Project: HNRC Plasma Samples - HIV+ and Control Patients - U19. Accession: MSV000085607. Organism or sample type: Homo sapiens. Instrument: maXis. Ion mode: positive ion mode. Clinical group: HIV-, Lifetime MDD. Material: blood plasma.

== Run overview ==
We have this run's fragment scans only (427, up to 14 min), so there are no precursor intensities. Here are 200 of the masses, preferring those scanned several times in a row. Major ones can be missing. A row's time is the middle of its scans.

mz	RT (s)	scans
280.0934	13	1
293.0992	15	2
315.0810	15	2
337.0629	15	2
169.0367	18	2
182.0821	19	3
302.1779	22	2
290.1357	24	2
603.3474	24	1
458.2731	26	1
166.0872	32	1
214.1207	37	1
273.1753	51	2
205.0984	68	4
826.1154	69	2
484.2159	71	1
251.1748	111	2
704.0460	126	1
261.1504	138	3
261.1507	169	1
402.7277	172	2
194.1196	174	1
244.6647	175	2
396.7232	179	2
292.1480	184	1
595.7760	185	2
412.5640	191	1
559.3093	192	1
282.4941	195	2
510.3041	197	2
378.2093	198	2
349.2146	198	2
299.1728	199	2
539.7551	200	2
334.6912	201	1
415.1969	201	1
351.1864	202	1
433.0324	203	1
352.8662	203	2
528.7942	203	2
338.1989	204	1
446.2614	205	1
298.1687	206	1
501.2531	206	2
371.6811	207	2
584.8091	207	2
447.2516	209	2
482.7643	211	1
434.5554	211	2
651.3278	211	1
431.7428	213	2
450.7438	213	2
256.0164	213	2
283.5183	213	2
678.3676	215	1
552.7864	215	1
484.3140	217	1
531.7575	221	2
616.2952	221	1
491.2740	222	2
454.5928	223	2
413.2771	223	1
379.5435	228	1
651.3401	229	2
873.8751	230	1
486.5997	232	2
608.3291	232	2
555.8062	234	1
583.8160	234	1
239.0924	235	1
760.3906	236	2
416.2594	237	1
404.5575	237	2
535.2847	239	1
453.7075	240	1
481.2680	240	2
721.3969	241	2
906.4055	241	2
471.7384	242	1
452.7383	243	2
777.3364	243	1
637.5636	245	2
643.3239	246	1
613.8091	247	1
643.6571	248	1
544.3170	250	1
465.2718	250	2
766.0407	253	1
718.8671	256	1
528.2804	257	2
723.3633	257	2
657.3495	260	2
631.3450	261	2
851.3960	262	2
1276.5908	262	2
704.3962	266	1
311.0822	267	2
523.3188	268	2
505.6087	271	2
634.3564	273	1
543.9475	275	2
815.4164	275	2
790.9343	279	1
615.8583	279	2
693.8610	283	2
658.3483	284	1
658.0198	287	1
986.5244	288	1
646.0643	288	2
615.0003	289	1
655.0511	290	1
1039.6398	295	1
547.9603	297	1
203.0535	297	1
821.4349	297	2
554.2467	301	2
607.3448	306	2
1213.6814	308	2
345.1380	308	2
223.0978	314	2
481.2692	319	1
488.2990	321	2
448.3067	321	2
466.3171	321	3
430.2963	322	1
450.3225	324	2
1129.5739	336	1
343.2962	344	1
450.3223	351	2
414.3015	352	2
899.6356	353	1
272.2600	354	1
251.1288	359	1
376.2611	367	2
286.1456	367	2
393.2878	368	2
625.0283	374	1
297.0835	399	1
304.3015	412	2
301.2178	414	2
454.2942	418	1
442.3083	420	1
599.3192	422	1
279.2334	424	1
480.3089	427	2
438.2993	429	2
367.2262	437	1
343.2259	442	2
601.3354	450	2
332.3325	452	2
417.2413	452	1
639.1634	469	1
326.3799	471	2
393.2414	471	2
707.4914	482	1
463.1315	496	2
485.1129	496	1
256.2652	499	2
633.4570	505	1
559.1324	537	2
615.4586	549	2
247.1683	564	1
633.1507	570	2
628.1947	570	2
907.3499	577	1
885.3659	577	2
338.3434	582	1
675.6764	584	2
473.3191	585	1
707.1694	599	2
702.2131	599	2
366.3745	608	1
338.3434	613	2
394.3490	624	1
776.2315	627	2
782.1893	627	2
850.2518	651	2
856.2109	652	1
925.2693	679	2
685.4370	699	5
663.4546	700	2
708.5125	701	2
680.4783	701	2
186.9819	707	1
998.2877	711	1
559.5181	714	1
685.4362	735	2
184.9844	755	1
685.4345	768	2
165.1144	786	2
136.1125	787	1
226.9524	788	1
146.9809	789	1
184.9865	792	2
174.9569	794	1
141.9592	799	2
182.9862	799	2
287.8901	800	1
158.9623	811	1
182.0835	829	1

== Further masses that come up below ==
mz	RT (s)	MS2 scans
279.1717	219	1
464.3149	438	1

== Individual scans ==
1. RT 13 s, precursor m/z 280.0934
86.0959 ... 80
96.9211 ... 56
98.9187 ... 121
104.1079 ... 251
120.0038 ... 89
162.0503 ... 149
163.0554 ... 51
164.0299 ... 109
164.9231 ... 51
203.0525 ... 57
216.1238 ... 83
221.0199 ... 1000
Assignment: [M+Na]+ of C8H20NO6P, probably Glycero-3-phosphocholine, C[N+](C)(C)CCOP(=O)([O-])OCC(O)CO. Likely class: Glycerophospholipids.
Peak formulas, by exact mass: 86.0959 C5H12N+; 104.1079 C5H14NO+ choline; 221.0199 C5H11NaO6P+
Candidates for C8H20NO6P [M+Na]+, with the chance of each: Glycero-3-phosphocholine, C[N+](C)(C)CCOP(=O)([O-])OCC(O)CO: 0.83; beta-glycerylphosphocholine, C[N+](C)(C)CCOP(=O)([O-])OC(CO)CO: 0.03; other: 0.14

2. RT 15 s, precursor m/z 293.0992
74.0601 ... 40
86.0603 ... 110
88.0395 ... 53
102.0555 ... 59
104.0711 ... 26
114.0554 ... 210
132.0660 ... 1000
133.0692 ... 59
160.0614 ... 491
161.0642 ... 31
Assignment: Level 2: EDTA | C10H16N2O8 | [M+H]+ | N(CCN(CC(=O)O)CC(=O)O)(CC(=O)O)CC(=O)O. Compound class: Organic acids and derivatives > Carboxylic acids and derivatives.
Peak formulas, by exact mass: 74.0601 C3H8NO+; 86.0603 C4H8NO+; 88.0395 C3H6NO2+; 102.0555 C4H8NO2+; 104.0711 C4H10NO2+; 114.0554 C5H8NO2+; 132.0660 C5H10NO3+; 160.0614 C6H10NO4+

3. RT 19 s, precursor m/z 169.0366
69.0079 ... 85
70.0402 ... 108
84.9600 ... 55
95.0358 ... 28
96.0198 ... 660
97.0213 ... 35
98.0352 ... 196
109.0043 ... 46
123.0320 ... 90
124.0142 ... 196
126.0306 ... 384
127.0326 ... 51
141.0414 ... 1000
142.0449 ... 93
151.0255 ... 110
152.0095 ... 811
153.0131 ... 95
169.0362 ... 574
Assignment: [M+H]+, C5H4N4O3, c1(=O)[nH]c(=O)[nH]c2[nH]c(=O)[nH]c12, Uric acid [level 2]. Class: Imidazopyrimidines.
Peak formulas, by exact mass: 69.0079 C2HN2O+; 96.0198 C3H2N3O+; 98.0352 C3H4N3O+; 109.0043 C4HN2O2+; 123.0320 C4H3N4O+; 124.0142 C4H2N3O2+; 126.0306 C4H4N3O2+; 141.0414 C4H5N4O2+; 151.0255 C5H3N4O2+; 169.0362 C5H5N4O3+ precursor

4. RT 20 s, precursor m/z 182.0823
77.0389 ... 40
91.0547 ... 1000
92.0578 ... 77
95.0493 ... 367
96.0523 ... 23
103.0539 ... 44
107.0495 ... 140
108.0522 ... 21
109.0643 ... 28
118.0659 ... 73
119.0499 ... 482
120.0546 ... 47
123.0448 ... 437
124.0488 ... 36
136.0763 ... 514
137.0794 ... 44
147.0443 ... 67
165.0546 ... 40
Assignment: Putatively Tyrosine (C9H11NO3, [M+H]+): NC(Cc1ccc(O)cc1)C(=O)O. (Organic acids and derivatives / Carboxylic acids and derivatives).
Peak formulas, by exact mass: 77.0389 C6H5+ phenyl; 91.0547 C7H7+ benzyl/tropylium; 95.0493 C6H7O+; 103.0539 C8H7+; 107.0495 C7H7O+ hydroxybenzyl; 109.0643 C7H9O+; 118.0659 C8H8N+; 119.0499 C8H7O+; 123.0448 C7H7O2+; 136.0763 C8H10NO+ tyrosine immonium; 147.0443 C9H7O2+; 165.0546 C9H9O3+

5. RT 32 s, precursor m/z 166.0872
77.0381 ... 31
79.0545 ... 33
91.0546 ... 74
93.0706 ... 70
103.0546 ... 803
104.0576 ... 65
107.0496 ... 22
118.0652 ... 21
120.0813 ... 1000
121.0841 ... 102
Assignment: C9H11NO2, seen as [M+H]+. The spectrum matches Phenylalanine, NC(Cc1ccccc1)C(=O)O (MSI level 2). (Organic acids and derivatives > Carboxylic acids and derivatives).
Peak formulas, by exact mass: 79.0545 C6H7+; 91.0546 C7H7+ benzyl/tropylium; 93.0706 C7H9+; 103.0546 C8H7+; 107.0496 C7H7O+; 118.0652 C8H8N+; 120.0813 C8H10N+ phenylalanine immonium

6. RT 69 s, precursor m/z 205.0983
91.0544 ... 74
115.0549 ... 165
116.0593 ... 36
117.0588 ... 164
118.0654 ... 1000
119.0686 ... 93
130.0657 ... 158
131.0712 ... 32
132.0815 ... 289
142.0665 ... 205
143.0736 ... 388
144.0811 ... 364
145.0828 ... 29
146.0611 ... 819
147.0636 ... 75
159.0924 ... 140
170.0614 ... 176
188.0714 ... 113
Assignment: Tryptophan, C11H12N2O2, [M+H]+, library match (level 2). SMILES C(c1c[nH]c2ccccc12)C(N)C(=O)O. Class: Organoheterocyclic compounds / Indoles and derivatives.
Peak formulas, by exact mass: 91.0544 C7H7+; 115.0549 C9H7+; 118.0654 C8H8N+; 130.0657 C9H8N+ indolylmethyl (quinolinium); 132.0815 C9H10N+; 142.0665 C10H8N+; 144.0811 C10H10N+; 146.0611 C9H8NO+; 159.0924 C10H11N2+ tryptophan immonium; 170.0614 C11H8NO+; 188.0714 C11H10NO2+

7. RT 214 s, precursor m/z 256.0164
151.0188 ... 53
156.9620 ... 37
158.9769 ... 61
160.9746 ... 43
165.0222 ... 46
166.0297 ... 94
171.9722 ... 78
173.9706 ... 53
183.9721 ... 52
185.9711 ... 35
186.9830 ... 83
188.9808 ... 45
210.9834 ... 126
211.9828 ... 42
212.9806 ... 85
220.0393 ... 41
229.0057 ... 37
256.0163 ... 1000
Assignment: lamotrigine, C9H7Cl2N5, [M+H]+, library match (level 2). SMILES Nc1nnc(-c2cccc(Cl)c2Cl)c(N)n1. Compound class: Benzenoids > Benzene and substituted derivatives.
Peak formulas, by exact mass: 165.0222 C8H6ClN2+; 171.9722 C7H4Cl2N+; 186.9830 C7H5Cl2N2+; 220.0393 C9H7ClN5+; 229.0057 C8H7Cl2N4+; 256.0163 C9H8Cl2N5+ precursor

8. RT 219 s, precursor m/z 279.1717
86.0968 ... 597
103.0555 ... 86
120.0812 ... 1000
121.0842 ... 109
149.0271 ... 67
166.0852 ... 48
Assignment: Tentatively H-Phe-Leu-OH, CC(C)CC(NC(=O)C(N)Cc1ccccc1)C(=O)O or a related isomer (C15H22N2O3, [M+H]+). Likely class: Carboxylic acids and derivatives.
Peak formulas, by exact mass: 86.0968 C5H12N+; 103.0555 C8H7+; 120.0812 C8H10N+

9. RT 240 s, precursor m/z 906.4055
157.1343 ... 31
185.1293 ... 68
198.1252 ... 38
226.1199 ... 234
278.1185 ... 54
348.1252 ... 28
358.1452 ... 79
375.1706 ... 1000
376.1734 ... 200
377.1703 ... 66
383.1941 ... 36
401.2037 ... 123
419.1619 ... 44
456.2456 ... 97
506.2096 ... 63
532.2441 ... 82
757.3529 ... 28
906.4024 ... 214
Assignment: Tentatively CSCCC(NC(=O)C(CCC(N)=O)NC(=O)C1CCCN1C(=O)C(CCSC)NC(=O)C(CC(=O)O)NC(=O)C(NC(=O)C(CC(C)C)NC(=O)C(C)N)C(C)O)C(=O)O or a related isomer (C37H63N9O13S2, [M+H]+).
Peak formulas, by exact mass: 185.1293 C9H17N2O2+; 906.4024 C37H64N9O13S2+ precursor
Candidates for C37H63N9O13S2 [M+H]+, with the chance of each: CSCCC(NC(=O)C(CCC(N)=O)NC(=O)C1CCCN1C(=O)C(CCSC)NC(=O)C(CC(=O)O)NC(=O)C(NC(=O)C(CC(C)C)NC(=O)C(C)N)C(C)O)C(=O)O: 0.40; CSCCC(NC(=O)C(CCC(N)=O)NC(=O)C1CCCN1C(=O)C(CCSC)NC(=O)C(CC(=O)O)NC(=O)C(NC(=O)C(C)NC(=O)C(N)CC(C)C)C(C)O)C(=O)O (in silico): 0.03; other: 0.57

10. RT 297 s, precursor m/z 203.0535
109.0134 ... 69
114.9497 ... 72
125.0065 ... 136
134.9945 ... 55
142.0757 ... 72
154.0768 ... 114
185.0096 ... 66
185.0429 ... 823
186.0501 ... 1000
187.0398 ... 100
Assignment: [M+H]+ of C12H10OS, probably Diphenylsulfoxide, [O-][S+](c1ccccc1)c1ccccc1. Likely class: Benzene and substituted derivatives.
Peak formulas, by exact mass: 125.0065 C6H5OS+; 185.0429 C12H9S+
Candidates for C12H10OS [M+H]+, with the chance of each: Diphenylsulfoxide, [O-][S+](c1ccccc1)c1ccccc1: 0.81; other: 0.19

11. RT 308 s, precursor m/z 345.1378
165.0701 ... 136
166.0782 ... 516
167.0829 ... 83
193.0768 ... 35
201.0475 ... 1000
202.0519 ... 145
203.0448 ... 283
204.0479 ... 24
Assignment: [M+H]+ of C19H21ClN2O2, probably De(carboxymethoxy) cetirizine acetic acid, O=C(O)CN1CCN(C(c2ccccc2)c2ccc(Cl)cc2)CC1. Likely class: Benzene and substituted derivatives.
Peak formulas, by exact mass: 165.0701 C13H9+; 201.0475 C13H10Cl+
Candidates for C19H21ClN2O2 [M+H]+, with the chance of each: De(carboxymethoxy) cetirizine acetic acid, O=C(O)CN1CCN(C(c2ccccc2)c2ccc(Cl)cc2)CC1: 0.78; other: 0.22

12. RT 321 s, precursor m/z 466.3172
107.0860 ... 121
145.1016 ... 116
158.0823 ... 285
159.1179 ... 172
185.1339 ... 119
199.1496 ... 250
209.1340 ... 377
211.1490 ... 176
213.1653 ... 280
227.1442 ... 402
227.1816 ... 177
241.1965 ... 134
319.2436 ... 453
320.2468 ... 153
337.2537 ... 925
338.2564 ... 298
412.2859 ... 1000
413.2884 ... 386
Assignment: Neutral formula C26H43NO6 ([M+H]+); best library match glycocholic acid, SMILES CC(CCC(=O)NCC(=O)O)C1CCC2C3C(O)CC4CC(O)CCC4(C)C3CC(O)C12C. Class: Lipids and lipid-like molecules > Steroids and steroid derivatives.
Peak formulas, by exact mass: 107.0860 C8H11+; 145.1016 C11H13+; 158.0823 C7H12NO3+; 159.1179 C12H15+; 185.1339 C14H17+; 199.1496 C15H19+; 209.1340 C16H17+; 211.1490 C16H19+; 213.1653 C16H21+; 227.1442 C16H19O+; 227.1816 C17H23+; 241.1965 C18H25+; 319.2436 C24H31+; 337.2537 C24H33O+; 412.2859 C26H38NO3+

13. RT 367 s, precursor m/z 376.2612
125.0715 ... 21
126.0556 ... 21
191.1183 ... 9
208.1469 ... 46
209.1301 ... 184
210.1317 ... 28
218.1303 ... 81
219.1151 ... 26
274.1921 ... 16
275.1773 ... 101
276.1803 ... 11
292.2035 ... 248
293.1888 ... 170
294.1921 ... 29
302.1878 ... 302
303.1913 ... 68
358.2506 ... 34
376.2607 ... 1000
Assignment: [M+H]+ of C21H33N3O3, probably CC(C)(C)C(=O)Nc1cc(NC(=O)C(C)(C)C)cc(NC(=O)C(C)(C)C)c1. Likely class: Benzene and substituted derivatives.
Peak formulas, by exact mass: 125.0715 C6H9N2O+; 126.0556 C6H8NO2+; 209.1301 C11H17N2O2+; 218.1303 C12H16N3O+; 219.1151 C12H15N2O2+; 274.1921 C16H24N3O+; 275.1773 C16H23N2O2+; 292.2035 C16H26N3O2+; 302.1878 C17H24N3O2+; 358.2506 C21H32N3O2+; 376.2607 C21H34N3O3+ precursor
Candidates for C21H33N3O3 [M+H]+, with the chance of each: CC(C)(C)C(=O)Nc1cc(NC(=O)C(C)(C)C)cc(NC(=O)C(C)(C)C)c1: 0.71; other: 0.29

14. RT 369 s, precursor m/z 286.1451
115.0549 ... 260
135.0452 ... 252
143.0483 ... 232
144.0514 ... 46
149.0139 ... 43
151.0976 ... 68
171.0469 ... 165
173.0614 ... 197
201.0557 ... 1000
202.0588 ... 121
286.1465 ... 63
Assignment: [M+H]+, C17H19NO3, O=C(C=CC=Cc1ccc2c(c1)OCO2)N1CCCCC1, Piperine [level 2] No standard was run, so an isomer is possible. Class: Alkaloids and derivatives.
Peak formulas, by exact mass: 115.0549 C9H7+; 135.0452 C8H7O2+; 143.0483 C10H7O+; 173.0614 C11H9O2+; 201.0557 C12H9O3+; 286.1465 C17H20NO3+ precursor

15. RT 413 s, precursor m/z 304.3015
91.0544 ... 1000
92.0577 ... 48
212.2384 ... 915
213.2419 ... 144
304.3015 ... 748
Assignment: Benzododecinium, CCCCCCCCCCCC[N+](C)(C)Cc1ccccc1 or a close isomer (C21H38N, [M]+). Likely class: Benzene and substituted derivatives.
Peak formulas, by exact mass: 91.0544 C7H7+; 212.2384 C14H30N+; 304.3015 C21H38N+ precursor

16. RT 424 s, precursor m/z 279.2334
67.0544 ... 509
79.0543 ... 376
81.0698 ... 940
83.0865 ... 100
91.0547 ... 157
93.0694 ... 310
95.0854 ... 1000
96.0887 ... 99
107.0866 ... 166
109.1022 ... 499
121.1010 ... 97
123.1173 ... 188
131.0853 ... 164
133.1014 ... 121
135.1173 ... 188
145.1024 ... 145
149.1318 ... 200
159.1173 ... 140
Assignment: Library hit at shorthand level: FA 18:3 | C18H30O2 | [M+H]+. Double-bond position and branching are not determined. Compound class: fatty acid.
Peak formulas, by exact mass: 67.0544 C5H7+; 79.0543 C6H7+; 81.0698 C6H9+; 83.0865 C6H11+; 91.0547 C7H7+; 93.0694 C7H9+; 95.0854 C7H11+; 107.0866 C8H11+; 109.1022 C8H13+; 121.1010 C9H13+; 123.1173 C9H15+; 131.0853 C10H11+; 133.1014 C10H13+; 135.1173 C10H15+; 145.1024 C11H13+; 149.1318 C11H17+

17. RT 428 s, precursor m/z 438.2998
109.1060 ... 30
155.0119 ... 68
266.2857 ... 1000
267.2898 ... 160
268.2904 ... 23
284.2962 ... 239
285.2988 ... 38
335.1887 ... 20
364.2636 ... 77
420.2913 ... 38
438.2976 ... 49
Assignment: Tentative: LPE O-16:1 (C21H44NO6P, [M+H]+). Compound class: ether lysophosphatidylethanolamine.
Peak formulas, by exact mass: 155.0119 C3H8O5P+; 266.2857 C18H36N+; 284.2962 C18H38NO+; 420.2913 C21H43NO5P+; 438.2976 C21H45NO6P+ precursor

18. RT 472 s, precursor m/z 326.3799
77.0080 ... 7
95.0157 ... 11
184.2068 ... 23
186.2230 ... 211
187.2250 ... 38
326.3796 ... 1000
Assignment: Tentatively Didecyl-dimethylammonium, CCCCCCCCCC[N+](C)(C)CCCCCCCCCC or a related isomer (C22H48N, [M]+). Likely class: Organonitrogen compounds.
Peak formulas, by exact mass: 184.2068 C12H26N+; 186.2230 C12H28N+; 326.3796 C22H48N+ precursor

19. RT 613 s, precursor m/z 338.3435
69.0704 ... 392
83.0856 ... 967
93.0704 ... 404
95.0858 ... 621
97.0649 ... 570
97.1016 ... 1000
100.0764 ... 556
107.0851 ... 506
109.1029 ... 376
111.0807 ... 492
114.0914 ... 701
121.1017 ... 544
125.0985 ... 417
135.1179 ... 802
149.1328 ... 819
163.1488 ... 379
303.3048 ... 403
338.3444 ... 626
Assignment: A weak lead: FA 22:1 amide, C22H43NO, [M+H]+.
Peak formulas, by exact mass: 69.0704 C5H9+; 83.0856 C6H11+; 93.0704 C7H9+; 95.0858 C7H11+; 97.0649 C6H9O+; 97.1016 C7H13+; 100.0764 C5H10NO+; 107.0851 C8H11+; 109.1029 C8H13+; 111.0807 C7H11O+; 114.0914 C6H12NO+; 121.1017 C9H13+; 135.1179 C10H15+; 149.1328 C11H17+; 163.1488 C12H19+; 303.3048 C22H39+; 338.3444 C22H44NO+ precursor

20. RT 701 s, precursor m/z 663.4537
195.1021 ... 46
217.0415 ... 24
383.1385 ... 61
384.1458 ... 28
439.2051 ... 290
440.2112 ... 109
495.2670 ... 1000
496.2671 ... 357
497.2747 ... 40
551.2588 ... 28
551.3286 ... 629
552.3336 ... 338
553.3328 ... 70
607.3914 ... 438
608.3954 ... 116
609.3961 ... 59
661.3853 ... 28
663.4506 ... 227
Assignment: Neutral formula C42H63O4P ([M+H]+); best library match Tris(2,4-di-tert-butylphenyl)phosphate, SMILES CC(C)(C)c1ccc(OP(=O)(Oc2ccc(C(C)(C)C)cc2C(C)(C)C)Oc2ccc(C(C)(C)C)cc2C(C)(C)C)c(C(C)(C)C)c1. Compound class: Organic acids and derivatives / Organic phosphoric acids and derivatives.
Peak formulas, by exact mass: 439.2051 C26H32O4P+; 495.2670 C30H40O4P+; 551.3286 C34H48O4P+; 607.3914 C38H56O4P+; 663.4506 C42H64O4P+ precursor

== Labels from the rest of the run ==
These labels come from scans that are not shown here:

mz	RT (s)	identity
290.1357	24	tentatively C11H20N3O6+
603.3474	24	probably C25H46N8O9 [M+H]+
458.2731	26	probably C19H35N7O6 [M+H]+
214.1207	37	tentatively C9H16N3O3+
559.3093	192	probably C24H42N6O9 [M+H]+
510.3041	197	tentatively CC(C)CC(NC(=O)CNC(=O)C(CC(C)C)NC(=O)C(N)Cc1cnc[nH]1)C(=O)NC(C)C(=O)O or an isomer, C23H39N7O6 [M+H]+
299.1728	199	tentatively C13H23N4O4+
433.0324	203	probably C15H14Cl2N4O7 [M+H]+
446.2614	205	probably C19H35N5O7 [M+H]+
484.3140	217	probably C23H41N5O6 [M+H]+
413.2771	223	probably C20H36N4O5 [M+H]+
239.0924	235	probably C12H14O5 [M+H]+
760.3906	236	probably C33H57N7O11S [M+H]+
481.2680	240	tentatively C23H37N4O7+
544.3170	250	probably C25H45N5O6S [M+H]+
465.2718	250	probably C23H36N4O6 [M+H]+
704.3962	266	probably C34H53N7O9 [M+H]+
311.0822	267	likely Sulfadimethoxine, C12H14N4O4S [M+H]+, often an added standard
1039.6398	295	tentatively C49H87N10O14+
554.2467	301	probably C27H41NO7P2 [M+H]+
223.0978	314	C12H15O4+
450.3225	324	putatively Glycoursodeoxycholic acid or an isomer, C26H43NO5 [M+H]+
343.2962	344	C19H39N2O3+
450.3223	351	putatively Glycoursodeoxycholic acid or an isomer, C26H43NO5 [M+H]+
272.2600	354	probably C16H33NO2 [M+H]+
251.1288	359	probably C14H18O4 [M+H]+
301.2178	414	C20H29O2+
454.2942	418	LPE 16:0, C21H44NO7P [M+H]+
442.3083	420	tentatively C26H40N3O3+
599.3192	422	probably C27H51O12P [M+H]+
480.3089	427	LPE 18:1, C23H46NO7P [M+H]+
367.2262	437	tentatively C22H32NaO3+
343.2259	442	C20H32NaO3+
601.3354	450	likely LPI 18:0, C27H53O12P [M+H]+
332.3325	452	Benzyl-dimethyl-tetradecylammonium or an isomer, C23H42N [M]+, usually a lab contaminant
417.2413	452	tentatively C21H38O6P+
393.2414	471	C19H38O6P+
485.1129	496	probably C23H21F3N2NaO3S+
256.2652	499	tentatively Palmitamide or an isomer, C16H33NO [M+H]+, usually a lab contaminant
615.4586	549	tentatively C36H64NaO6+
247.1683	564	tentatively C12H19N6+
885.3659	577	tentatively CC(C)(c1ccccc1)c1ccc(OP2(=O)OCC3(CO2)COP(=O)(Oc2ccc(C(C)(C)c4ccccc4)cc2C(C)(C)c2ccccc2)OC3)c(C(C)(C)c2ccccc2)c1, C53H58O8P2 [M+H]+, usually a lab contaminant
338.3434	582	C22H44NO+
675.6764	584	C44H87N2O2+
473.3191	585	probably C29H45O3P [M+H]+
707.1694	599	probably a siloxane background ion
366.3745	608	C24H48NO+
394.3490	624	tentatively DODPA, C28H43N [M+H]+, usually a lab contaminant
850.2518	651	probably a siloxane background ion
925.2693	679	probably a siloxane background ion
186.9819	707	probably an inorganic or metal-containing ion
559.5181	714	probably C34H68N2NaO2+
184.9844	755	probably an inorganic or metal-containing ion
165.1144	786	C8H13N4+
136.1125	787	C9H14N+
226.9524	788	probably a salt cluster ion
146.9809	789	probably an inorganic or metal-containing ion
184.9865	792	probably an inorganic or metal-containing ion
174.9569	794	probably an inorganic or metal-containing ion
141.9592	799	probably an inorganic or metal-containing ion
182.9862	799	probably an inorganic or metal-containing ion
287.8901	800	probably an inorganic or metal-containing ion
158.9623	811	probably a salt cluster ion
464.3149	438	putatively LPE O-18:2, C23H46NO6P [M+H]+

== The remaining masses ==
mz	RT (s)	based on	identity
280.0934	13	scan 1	likely Glycero-3-phosphocholine, C8H20NO6P [M+Na]+
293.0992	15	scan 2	putatively EDTA, C10H16N2O8 [M+H]+, usually a lab contaminant
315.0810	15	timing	probably [M+Na]+ of the molecule that gives 293.0992 (putatively EDTA), usually a lab contaminant
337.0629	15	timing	probably [M+2Na-H]+ of the molecule that gives 293.0992 (putatively EDTA), usually a lab contaminant
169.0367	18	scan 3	putatively Uric acid, C5H4N4O3 [M+H]+
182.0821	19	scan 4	putatively Tyrosine, C9H11NO3 [M+H]+
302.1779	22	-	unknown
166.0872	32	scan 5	putatively Phenylalanine, C9H11NO2 [M+H]+
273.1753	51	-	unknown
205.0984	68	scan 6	putatively Tryptophan, C11H12N2O2 [M+H]+
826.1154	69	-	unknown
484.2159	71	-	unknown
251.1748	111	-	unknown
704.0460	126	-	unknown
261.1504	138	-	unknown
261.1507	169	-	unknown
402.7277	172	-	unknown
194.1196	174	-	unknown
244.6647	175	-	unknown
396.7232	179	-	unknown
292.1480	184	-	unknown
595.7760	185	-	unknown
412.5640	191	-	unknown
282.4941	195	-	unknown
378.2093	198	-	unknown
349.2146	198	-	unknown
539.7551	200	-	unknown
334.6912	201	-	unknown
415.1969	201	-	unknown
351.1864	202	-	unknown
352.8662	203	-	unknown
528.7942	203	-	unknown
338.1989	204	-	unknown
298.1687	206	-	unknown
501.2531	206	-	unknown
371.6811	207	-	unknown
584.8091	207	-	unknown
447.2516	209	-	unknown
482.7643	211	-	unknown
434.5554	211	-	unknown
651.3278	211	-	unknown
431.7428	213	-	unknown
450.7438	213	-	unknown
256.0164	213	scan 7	putatively lamotrigine, C9H7Cl2N5 [M+H]+
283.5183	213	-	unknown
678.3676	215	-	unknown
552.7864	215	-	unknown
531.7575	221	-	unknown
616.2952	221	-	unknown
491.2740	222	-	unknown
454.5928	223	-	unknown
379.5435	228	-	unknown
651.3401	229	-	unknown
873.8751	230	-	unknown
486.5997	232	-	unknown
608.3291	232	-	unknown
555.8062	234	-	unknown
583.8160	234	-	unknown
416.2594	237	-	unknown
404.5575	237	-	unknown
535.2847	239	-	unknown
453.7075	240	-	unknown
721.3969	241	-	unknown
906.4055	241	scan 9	tentatively CSCCC(NC(=O)C(CCC(N)=O)NC(=O)C1CCCN1C(=O)C(CCSC)NC(=O)C(CC(=O)O)NC(=O)C(NC(=O)C(CC(C)C)NC(=O)C(C)N)C(C)O)C(=O)O or an isomer, C37H63N9O13S2 [M+H]+
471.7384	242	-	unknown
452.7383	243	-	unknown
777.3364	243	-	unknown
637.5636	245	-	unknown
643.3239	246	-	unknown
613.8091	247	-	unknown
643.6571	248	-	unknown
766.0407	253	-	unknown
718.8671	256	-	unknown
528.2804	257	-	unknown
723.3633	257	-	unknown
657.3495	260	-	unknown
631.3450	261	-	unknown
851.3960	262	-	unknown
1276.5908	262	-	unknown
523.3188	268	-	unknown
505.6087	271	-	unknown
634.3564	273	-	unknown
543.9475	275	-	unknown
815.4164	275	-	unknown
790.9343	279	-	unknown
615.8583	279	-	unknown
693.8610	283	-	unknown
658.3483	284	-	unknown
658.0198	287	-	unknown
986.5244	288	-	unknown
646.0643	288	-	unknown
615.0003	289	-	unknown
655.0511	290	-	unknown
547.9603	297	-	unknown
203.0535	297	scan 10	likely Diphenylsulfoxide, C12H10OS [M+H]+, usually a lab contaminant
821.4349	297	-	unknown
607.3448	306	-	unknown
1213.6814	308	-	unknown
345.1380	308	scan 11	likely De(carboxymethoxy) cetirizine acetic acid, C19H21ClN2O2 [M+H]+
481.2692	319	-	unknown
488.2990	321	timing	probably [M+Na]+ of the molecule that gives 466.3171 (putatively glycocholic acid)
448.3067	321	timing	probably [M+H-H2O]+ of the molecule that gives 466.3171 (putatively glycocholic acid)
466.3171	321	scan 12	putatively glycocholic acid, C26H43NO6 [M+H]+
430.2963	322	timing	probably [M+H-2H2O]+ of the molecule that gives 466.3171 (putatively glycocholic acid)
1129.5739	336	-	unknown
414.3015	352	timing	probably [M+H-2H2O]+ of the molecule that gives 450.3223 (putatively Glycoursodeoxycholic acid or an isomer)
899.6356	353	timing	probably [2M+H]+ of the molecule that gives 450.3223 (putatively Glycoursodeoxycholic acid or an isomer)
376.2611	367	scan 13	likely CC(C)(C)C(=O)Nc1cc(NC(=O)C(C)(C)C)cc(NC(=O)C(C)(C)C)c1, C21H33N3O3 [M+H]+, usually a lab contaminant
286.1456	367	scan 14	putatively Piperine, C17H19NO3 [M+H]+
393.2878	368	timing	probably [M+NH4]+ of the molecule that gives 376.2611 (C21H33N3O3), usually a lab contaminant
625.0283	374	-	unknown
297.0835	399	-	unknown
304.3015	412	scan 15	Benzododecinium or an isomer, C21H38N [M]+, usually a lab contaminant
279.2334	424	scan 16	putatively FA 18:3, C18H30O2 [M+H]+
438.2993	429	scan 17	tentatively LPE O-16:1 or an isomer, C21H44NO6P [M+H]+
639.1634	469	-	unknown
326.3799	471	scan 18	tentatively Didecyl-dimethylammonium or an isomer, C22H48N [M]+, usually a lab contaminant
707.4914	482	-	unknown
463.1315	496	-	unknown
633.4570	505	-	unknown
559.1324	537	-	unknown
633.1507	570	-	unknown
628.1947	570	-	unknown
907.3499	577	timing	probably [M+Na]+ of the molecule that gives 885.3659 (C53H58O8P2), usually a lab contaminant
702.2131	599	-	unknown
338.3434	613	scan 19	tentatively FA 22:1 amide, C22H43NO [M+H]+, usually a lab contaminant
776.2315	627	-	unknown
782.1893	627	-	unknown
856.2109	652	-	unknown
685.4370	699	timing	probably [M+Na]+ of the molecule that gives 663.4546 (putatively Tris(2,4-di-tert-butylphenyl)phosphate), usually a lab contaminant
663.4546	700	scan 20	putatively Tris(2,4-di-tert-butylphenyl)phosphate, C42H63O4P [M+H]+, usually a lab contaminant
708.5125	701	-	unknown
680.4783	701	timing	probably [M+NH4]+ of the molecule that gives 663.4546 (putatively Tris(2,4-di-tert-butylphenyl)phosphate), usually a lab contaminant
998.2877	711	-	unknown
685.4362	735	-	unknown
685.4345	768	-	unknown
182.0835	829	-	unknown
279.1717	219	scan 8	tentatively H-Phe-Leu-OH or an isomer, C15H22N2O3 [M+H]+

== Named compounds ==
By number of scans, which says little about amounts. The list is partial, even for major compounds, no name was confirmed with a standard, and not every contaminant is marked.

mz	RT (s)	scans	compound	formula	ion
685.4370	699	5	putatively Tris(2,4-di-tert-butylphenyl)phosphate, usually a lab contaminant	C42H63O4P	probably [M+Na]+
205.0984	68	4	putatively Tryptophan	C11H12N2O2	[M+H]+
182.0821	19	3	putatively Tyrosine	C9H11NO3	[M+H]+
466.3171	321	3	putatively glycocholic acid	C26H43NO6	[M+H]+
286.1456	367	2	putatively Piperine	C17H19NO3	[M+H]+
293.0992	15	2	putatively EDTA, usually a lab contaminant	C10H16N2O8	[M+H]+
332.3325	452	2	Benzyl-dimethyl-tetradecylammonium or an isomer, usually a lab contaminant	C23H42N	[M]+
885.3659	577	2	tentatively CC(C)(c1ccccc1)c1ccc(OP2(=O)OCC3(CO2)COP(=O)(Oc2ccc(C(C)(C)c4ccccc4)cc2C(C)(C)c2ccccc2)OC3)c(C(C)(C)c2ccccc2)c1, usually a lab contaminant	C53H58O8P2	[M+H]+
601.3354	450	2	likely LPI 18:0	C27H53O12P	[M+H]+
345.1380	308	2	likely De(carboxymethoxy) cetirizine acetic acid	C19H21ClN2O2	[M+H]+
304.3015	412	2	Benzododecinium or an isomer, usually a lab contaminant	C21H38N	[M]+
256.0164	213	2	putatively lamotrigine	C9H7Cl2N5	[M+H]+
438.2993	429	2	tentatively LPE O-16:1 or an isomer	C21H44NO6P	[M+H]+
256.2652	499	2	tentatively Palmitamide or an isomer, usually a lab contaminant	C16H33NO	[M+H]+
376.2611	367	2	likely CC(C)(C)C(=O)Nc1cc(NC(=O)C(C)(C)C)cc(NC(=O)C(C)(C)C)c1, usually a lab contaminant	C21H33N3O3	[M+H]+
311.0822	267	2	likely Sulfadimethoxine, often an added standard	C12H14N4O4S	[M+H]+
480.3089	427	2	LPE 18:1	C23H46NO7P	[M+H]+
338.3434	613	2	tentatively FA 22:1 amide, usually a lab contaminant	C22H43NO	[M+H]+
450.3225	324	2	putatively Glycoursodeoxycholic acid or an isomer	C26H43NO5	[M+H]+
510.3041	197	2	tentatively CC(C)CC(NC(=O)CNC(=O)C(CC(C)C)NC(=O)C(N)Cc1cnc[nH]1)C(=O)NC(C)C(=O)O or an isomer	C23H39N7O6	[M+H]+
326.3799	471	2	tentatively Didecyl-dimethylammonium or an isomer, usually a lab contaminant	C22H48N	[M]+
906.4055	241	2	tentatively CSCCC(NC(=O)C(CCC(N)=O)NC(=O)C1CCCN1C(=O)C(CCSC)NC(=O)C(CC(=O)O)NC(=O)C(NC(=O)C(CC(C)C)NC(=O)C(C)N)C(C)O)C(=O)O or an isomer	C37H63N9O13S2	[M+H]+
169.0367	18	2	putatively Uric acid	C5H4N4O3	[M+H]+
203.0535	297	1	likely Diphenylsulfoxide, usually a lab contaminant	C12H10OS	[M+H]+
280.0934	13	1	likely Glycero-3-phosphocholine	C8H20NO6P	[M+Na]+
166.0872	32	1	putatively Phenylalanine	C9H11NO2	[M+H]+
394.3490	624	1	tentatively DODPA, usually a lab contaminant	C28H43N	[M+H]+
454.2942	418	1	LPE 16:0	C21H44NO7P	[M+H]+
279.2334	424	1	putatively FA 18:3	C18H30O2	[M+H]+
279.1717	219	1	tentatively H-Phe-Leu-OH or an isomer	C15H22N2O3	[M+H]+
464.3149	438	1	putatively LPE O-18:2	C23H46NO6P	[M+H]+